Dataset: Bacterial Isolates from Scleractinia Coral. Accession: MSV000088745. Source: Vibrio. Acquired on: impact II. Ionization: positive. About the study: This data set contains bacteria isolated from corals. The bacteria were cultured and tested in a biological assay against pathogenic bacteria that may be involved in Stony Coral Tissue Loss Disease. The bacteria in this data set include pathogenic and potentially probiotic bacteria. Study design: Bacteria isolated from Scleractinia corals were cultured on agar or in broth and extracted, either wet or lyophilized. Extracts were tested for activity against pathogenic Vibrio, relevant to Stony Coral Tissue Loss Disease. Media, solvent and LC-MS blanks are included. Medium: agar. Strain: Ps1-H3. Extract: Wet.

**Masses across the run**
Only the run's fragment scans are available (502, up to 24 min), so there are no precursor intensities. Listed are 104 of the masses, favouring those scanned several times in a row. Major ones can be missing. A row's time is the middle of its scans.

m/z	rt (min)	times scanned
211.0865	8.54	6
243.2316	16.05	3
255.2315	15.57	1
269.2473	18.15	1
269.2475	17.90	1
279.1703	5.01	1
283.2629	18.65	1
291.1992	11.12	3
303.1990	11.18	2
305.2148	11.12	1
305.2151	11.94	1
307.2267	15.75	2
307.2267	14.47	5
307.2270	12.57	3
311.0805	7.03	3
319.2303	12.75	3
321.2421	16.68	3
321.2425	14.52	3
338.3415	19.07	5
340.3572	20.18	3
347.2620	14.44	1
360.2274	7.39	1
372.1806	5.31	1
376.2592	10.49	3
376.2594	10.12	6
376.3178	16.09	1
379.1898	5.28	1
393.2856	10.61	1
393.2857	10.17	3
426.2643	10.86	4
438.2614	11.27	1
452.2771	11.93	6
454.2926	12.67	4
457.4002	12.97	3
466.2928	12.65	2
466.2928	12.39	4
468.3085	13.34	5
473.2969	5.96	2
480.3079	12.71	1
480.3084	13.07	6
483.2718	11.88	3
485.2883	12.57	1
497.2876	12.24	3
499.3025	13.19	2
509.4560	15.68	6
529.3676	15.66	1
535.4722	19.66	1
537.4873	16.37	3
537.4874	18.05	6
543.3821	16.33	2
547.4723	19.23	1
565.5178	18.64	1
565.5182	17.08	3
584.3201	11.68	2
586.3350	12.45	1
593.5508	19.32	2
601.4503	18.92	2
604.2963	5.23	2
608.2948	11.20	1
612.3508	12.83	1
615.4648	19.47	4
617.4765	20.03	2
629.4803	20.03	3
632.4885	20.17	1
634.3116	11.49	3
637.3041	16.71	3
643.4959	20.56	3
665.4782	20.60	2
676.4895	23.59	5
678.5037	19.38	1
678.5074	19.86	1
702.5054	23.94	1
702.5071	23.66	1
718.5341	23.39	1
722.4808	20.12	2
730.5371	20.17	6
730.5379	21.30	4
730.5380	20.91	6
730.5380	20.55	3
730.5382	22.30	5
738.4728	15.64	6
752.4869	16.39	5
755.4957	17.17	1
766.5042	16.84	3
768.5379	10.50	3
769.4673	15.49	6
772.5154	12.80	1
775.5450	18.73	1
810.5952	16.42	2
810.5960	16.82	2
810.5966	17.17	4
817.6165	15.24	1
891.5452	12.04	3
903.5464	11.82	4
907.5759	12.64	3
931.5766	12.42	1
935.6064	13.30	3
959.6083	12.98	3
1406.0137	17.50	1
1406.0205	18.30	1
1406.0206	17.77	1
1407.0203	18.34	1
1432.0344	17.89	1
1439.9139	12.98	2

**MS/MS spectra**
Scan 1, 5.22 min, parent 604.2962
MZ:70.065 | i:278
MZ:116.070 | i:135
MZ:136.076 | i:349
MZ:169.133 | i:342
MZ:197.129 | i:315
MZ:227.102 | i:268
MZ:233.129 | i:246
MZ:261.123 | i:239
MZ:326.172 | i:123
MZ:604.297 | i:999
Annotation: [M+H]+ of C29H41N5O9; probably beta-casochemotide-1, CC(C)C(NC(=O)C1CCCN1C(=O)C(N)Cc1ccc(O)cc1)C(=O)NC(CCC(=O)O)C(=O)N1CCCC1C(=O)O or a near isomer. Estimated probability 0.75. Class: Polypeptides.

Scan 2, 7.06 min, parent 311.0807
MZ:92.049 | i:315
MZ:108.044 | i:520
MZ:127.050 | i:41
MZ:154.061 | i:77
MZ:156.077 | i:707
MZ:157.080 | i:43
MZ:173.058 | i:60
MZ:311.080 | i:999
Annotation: [M+H]+, C12H14N4O4S, COc1cc(NS(=O)(=O)c2ccc(N)cc2)nc(OC)n1, Sulfadimethoxine [level 2] No standard was run, so an isomer is possible. Belongs to Benzenoids > Benzene and substituted derivatives.

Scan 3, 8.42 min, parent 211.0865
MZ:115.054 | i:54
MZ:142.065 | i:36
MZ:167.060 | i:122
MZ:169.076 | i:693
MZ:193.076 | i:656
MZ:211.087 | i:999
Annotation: Likely 1-acetyl beta carboline, CC(=O)c1nccc2c1[nH]c1ccccc12 (C13H10N2O, [M+H]+). Estimated probability 0.74.
Ranked candidates for C13H10N2O [M+H]+:
  1-acetyl beta carboline, CC(=O)c1nccc2c1[nH]c1ccccc12 (0.74)
  1-(3H-benzo[e]benzimidazol-2-yl)ethanone, CC(=O)c1nc2c(ccc3ccccc32)[nH]1 (0.05)
  other (0.21)

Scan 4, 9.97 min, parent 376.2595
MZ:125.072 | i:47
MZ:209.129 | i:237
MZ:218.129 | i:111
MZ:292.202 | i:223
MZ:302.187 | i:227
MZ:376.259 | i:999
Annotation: Likely CC(C)(C)C(=O)Nc1cc(NC(=O)C(C)(C)C)cc(NC(=O)C(C)(C)C)c1 (C21H33N3O3, [M+H]+). Estimated probability 0.71. Class: Benzene and substituted derivatives.
Ranked candidates for C21H33N3O3 [M+H]+:
  CC(C)(C)C(=O)Nc1cc(NC(=O)C(C)(C)C)cc(NC(=O)C(C)(C)C)c1 (0.71)
  other (0.29)

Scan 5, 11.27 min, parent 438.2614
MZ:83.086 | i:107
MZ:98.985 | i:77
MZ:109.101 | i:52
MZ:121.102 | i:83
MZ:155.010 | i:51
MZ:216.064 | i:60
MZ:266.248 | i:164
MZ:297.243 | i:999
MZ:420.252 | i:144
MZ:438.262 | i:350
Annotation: LPE 15:1, C20H40NO7P, [M+H]+; lysophosphatidylethanolamine by its class-specific fragments. The chain is known only by its carbons and double bonds.

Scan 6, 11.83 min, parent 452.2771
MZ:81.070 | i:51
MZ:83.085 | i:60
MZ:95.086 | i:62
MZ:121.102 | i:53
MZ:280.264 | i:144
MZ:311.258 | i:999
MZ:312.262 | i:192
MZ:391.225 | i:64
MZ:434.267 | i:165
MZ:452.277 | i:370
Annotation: Fragments are those of a lysophosphatidylethanolamine. Mass fits LPE 16:1, C21H42NO7P, as [M+H]+. Double-bond position and branching are not determined.

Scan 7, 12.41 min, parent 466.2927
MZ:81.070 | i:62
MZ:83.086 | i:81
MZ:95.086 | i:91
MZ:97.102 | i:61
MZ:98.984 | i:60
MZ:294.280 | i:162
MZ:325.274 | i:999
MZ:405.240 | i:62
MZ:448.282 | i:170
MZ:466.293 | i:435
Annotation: Level 3: LPE 17:1 | C22H44NO7P | [M+H]+. The chain is known only by its carbons and double bonds.

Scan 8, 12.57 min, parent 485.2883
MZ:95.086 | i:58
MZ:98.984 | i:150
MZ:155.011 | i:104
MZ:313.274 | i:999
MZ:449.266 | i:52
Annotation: Tentatively the lipid LPG 16:0 (C22H45O9P, [M+H]+). Estimated probability 0.70.

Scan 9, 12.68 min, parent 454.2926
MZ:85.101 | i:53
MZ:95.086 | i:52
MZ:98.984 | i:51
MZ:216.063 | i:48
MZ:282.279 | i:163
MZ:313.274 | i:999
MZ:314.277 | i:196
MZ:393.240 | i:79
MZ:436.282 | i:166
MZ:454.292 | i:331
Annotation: lysophosphatidylethanolamine; LPE 16:0; C21H44NO7P; [M+H]+.

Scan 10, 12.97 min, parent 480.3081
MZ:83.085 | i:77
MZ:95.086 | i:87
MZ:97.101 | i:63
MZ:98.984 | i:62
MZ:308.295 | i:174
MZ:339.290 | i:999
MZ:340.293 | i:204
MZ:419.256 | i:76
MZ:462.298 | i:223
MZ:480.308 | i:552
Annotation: Fragments are those of a lysophosphatidylethanolamine. Mass fits LPE 18:1, C23H46NO7P, as [M+H]+.

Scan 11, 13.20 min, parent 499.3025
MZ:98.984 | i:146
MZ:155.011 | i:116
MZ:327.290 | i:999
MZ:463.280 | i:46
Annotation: Tentatively the lipid LPG 17:0 (C23H47O9P, [M+H]+). Estimated probability 0.95.

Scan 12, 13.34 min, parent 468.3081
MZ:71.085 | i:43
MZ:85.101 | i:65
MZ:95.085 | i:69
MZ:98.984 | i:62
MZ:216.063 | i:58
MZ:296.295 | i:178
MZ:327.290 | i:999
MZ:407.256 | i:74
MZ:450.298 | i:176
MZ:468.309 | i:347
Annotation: Level 3: LPE 17:0 | C22H46NO7P | [M+H]+. The spectrum gives chain length, not branching or attachment site.

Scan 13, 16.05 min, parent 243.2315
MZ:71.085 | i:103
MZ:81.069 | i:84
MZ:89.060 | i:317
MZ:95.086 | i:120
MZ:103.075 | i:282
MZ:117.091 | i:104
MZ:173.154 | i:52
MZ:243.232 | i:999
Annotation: [M+H]+ of C15H30O2; probably Pentadecanoic acid, CCCCCCCCCCCCCCC(=O)O or a near isomer. Estimated probability 0.74. Class: Fatty Acyls.
Ranked candidates for C15H30O2 [M+H]+:
  Pentadecanoic acid, CCCCCCCCCCCCCCC(=O)O (0.38)
  Methyl tetradecanoate, CCCCCCCCCCCCCC(=O)OC (0.07)
  other (0.55)

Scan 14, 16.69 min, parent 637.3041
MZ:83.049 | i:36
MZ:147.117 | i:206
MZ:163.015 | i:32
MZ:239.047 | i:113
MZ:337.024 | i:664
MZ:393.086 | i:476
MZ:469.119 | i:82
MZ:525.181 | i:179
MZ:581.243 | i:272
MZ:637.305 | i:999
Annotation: [M+H]+ of C33H50O8P2; best candidate, uncertain: CC(C)(C)c1ccc(OP2(=O)OCC3(CO2)COP(=O)(Oc2ccc(C(C)(C)C)cc2C(C)(C)C)OC3)c(C(C)(C)C)c1. Estimated probability 0.64.
Ranked candidates for C33H50O8P2 [M+H]+:
  CC(C)(C)c1ccc(OP2(=O)OCC3(CO2)COP(=O)(Oc2ccc(C(C)(C)C)cc2C(C)(C)C)OC3)c(C(C)(C)C)c1 (0.64)
  other (0.36)

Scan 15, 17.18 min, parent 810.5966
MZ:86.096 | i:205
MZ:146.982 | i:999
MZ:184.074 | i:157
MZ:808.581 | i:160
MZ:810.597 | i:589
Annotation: Probably PC O-36:2;O, C44H86NO8P, as [M+Na]+. Estimated probability 0.82.

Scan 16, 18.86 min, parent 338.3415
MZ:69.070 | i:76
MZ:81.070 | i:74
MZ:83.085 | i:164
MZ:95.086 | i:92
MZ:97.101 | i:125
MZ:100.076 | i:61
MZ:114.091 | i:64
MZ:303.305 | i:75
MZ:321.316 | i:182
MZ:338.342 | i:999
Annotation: C22H43NO, [M+H]+: FA 22:1 amide or an isomer (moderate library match).

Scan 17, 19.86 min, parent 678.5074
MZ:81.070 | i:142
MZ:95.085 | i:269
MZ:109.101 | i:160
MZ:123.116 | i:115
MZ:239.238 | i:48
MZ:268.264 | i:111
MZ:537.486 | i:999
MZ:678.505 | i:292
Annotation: Level 3: PE 31:0 | C36H72NO8P | [M+H]+. Only the total of carbons and double bonds is known.

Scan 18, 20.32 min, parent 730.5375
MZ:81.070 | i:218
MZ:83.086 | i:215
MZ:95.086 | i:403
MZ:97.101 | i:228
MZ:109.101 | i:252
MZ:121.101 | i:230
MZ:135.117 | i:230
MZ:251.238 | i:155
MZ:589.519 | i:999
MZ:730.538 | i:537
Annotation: Fragments are those of a phosphatidylethanolamine. Mass fits PE 35:2, C40H76NO8P, as [M+H]+. Sum composition; the individual chains are not resolved.

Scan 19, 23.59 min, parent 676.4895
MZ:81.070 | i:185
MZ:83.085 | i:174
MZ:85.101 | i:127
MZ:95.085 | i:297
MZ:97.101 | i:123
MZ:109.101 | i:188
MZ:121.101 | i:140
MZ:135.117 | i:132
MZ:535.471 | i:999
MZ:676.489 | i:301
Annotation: Lipid: PE 31:1 (C36H70NO8P, [M+H]+).

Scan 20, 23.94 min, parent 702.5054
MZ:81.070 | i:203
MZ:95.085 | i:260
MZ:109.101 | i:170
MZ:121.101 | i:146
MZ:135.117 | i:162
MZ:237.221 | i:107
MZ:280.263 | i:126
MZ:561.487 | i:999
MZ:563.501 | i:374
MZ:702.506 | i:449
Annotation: [M+H]+ of PE 33:2, C38H72NO8P (rule-based lipid annotation). Only the total of carbons and double bonds is known.

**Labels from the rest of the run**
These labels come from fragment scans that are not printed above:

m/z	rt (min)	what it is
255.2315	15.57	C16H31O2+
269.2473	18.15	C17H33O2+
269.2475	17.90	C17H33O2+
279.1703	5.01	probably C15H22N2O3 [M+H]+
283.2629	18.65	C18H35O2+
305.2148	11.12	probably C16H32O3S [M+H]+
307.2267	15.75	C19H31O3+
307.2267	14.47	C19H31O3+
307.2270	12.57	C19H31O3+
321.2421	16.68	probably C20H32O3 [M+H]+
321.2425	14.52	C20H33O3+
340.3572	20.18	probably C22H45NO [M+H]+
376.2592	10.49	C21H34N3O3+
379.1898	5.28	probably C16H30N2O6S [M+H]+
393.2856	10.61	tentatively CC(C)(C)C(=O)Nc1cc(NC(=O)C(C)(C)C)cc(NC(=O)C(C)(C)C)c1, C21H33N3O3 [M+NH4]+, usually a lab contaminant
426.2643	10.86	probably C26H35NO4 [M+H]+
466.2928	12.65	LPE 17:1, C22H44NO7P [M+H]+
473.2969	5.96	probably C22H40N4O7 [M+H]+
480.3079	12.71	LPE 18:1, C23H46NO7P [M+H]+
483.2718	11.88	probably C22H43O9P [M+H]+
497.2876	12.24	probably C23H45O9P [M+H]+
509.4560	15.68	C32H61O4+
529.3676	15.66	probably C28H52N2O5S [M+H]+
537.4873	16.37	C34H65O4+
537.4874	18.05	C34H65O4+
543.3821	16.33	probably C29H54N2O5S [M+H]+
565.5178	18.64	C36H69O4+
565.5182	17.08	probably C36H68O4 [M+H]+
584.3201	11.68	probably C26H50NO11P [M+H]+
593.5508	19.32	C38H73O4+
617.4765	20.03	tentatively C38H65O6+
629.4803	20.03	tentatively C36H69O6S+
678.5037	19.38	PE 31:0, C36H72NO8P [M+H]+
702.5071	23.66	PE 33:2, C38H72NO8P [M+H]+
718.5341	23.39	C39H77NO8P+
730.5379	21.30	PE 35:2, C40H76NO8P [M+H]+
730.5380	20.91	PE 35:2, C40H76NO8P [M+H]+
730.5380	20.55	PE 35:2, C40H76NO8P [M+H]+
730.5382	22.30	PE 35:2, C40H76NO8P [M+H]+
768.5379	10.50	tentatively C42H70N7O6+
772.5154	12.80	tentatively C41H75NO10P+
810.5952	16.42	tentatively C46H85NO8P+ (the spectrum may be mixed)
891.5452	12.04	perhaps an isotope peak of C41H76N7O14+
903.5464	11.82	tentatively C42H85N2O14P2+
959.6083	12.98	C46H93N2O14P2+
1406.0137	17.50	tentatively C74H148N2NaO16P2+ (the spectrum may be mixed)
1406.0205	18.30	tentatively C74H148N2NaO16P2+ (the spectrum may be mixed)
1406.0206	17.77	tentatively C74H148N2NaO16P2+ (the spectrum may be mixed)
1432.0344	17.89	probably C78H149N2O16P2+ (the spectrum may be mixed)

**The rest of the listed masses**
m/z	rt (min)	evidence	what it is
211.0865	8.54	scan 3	likely 1-acetyl beta carboline, C13H10N2O [M+H]+
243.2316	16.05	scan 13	likely Pentadecanoic acid or an isomer, C15H30O2 [M+H]+
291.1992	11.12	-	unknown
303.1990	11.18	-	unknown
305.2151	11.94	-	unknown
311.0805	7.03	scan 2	putatively Sulfadimethoxine, C12H14N4O4S [M+H]+, often an added standard
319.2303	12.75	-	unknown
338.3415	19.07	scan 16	tentatively FA 22:1 amide or an isomer, C22H43NO [M+H]+, usually a lab contaminant
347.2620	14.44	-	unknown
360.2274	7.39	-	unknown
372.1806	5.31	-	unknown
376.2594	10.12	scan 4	likely CC(C)(C)C(=O)Nc1cc(NC(=O)C(C)(C)C)cc(NC(=O)C(C)(C)C)c1, C21H33N3O3 [M+H]+, usually a lab contaminant
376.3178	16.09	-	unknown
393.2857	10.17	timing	probably [M+NH4]+ of the molecule that gives 376.2594 (C21H33N3O3), usually a lab contaminant
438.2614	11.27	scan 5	LPE 15:1, C20H40NO7P [M+H]+
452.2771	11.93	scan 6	LPE 16:1, C21H42NO7P [M+H]+
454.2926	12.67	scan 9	LPE 16:0, C21H44NO7P [M+H]+
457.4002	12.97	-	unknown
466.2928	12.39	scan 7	LPE 17:1, C22H44NO7P [M+H]+
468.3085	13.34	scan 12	LPE 17:0, C22H46NO7P [M+H]+
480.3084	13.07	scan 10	LPE 18:1, C23H46NO7P [M+H]+
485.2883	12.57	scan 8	tentatively LPG 16:0, C22H45O9P [M+H]+
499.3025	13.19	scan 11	tentatively LPG 17:0, C23H47O9P [M+H]+
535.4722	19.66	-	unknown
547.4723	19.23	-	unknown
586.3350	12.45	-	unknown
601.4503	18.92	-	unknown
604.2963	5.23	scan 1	likely beta-casochemotide-1 or an isomer, C29H41N5O9 [M+H]+
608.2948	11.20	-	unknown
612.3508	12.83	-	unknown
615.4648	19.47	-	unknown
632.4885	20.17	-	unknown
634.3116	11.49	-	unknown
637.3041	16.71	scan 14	tentatively CC(C)(C)c1ccc(OP2(=O)OCC3(CO2)COP(=O)(Oc2ccc(C(C)(C)C)cc2C(C)(C)C)OC3)c(C(C)(C)C)c1, C33H50O8P2 [M+H]+, usually a lab contaminant
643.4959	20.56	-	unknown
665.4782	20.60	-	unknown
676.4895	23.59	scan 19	PE 31:1, C36H70NO8P [M+H]+
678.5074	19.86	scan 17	PE 31:0, C36H72NO8P [M+H]+
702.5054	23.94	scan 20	PE 33:2, C38H72NO8P [M+H]+
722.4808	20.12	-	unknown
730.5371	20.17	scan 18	PE 35:2, C40H76NO8P [M+H]+
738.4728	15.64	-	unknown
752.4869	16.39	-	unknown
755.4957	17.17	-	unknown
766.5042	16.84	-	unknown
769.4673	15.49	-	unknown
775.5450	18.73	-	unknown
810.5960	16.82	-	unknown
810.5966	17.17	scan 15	likely PC O-36:2;O, C44H86NO8P [M+Na]+
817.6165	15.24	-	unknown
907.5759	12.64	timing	probably [2M+H]+ of the molecule that gives 454.2926 (LPE 16:0)
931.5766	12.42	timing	probably [2M+H]+ of the molecule that gives 466.2928 (LPE 17:1)
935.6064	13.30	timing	probably [2M+H]+ of the molecule that gives 468.3085 (LPE 17:0)
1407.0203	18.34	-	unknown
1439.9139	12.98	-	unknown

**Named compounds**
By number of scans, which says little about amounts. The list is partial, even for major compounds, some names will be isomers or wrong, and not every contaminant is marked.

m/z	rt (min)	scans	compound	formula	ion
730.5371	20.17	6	PE 35:2	C40H76NO8P	[M+H]+
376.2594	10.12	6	likely CC(C)(C)C(=O)Nc1cc(NC(=O)C(C)(C)C)cc(NC(=O)C(C)(C)C)c1, usually a lab contaminant	C21H33N3O3	[M+H]+
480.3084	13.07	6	LPE 18:1	C23H46NO7P	[M+H]+
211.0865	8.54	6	likely 1-acetyl beta carboline	C13H10N2O	[M+H]+
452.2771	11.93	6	LPE 16:1	C21H42NO7P	[M+H]+
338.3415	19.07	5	tentatively FA 22:1 amide or an isomer, usually a lab contaminant	C22H43NO	[M+H]+
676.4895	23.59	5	PE 31:1	C36H70NO8P	[M+H]+
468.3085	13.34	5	LPE 17:0	C22H46NO7P	[M+H]+
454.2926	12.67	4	LPE 16:0	C21H44NO7P	[M+H]+
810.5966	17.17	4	likely PC O-36:2;O	C44H86NO8P	[M+Na]+
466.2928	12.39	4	LPE 17:1	C22H44NO7P	[M+H]+
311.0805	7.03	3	putatively Sulfadimethoxine, often an added standard	C12H14N4O4S	[M+H]+
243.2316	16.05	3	likely Pentadecanoic acid or an isomer	C15H30O2	[M+H]+
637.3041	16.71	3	tentatively CC(C)(C)c1ccc(OP2(=O)OCC3(CO2)COP(=O)(Oc2ccc(C(C)(C)C)cc2C(C)(C)C)OC3)c(C(C)(C)C)c1, usually a lab contaminant	C33H50O8P2	[M+H]+
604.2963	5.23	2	likely beta-casochemotide-1 or an isomer	C29H41N5O9	[M+H]+
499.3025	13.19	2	tentatively LPG 17:0	C23H47O9P	[M+H]+
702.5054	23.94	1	PE 33:2	C38H72NO8P	[M+H]+
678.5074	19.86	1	PE 31:0	C36H72NO8P	[M+H]+
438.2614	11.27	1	LPE 15:1	C20H40NO7P	[M+H]+
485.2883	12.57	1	tentatively LPG 16:0	C22H45O9P	[M+H]+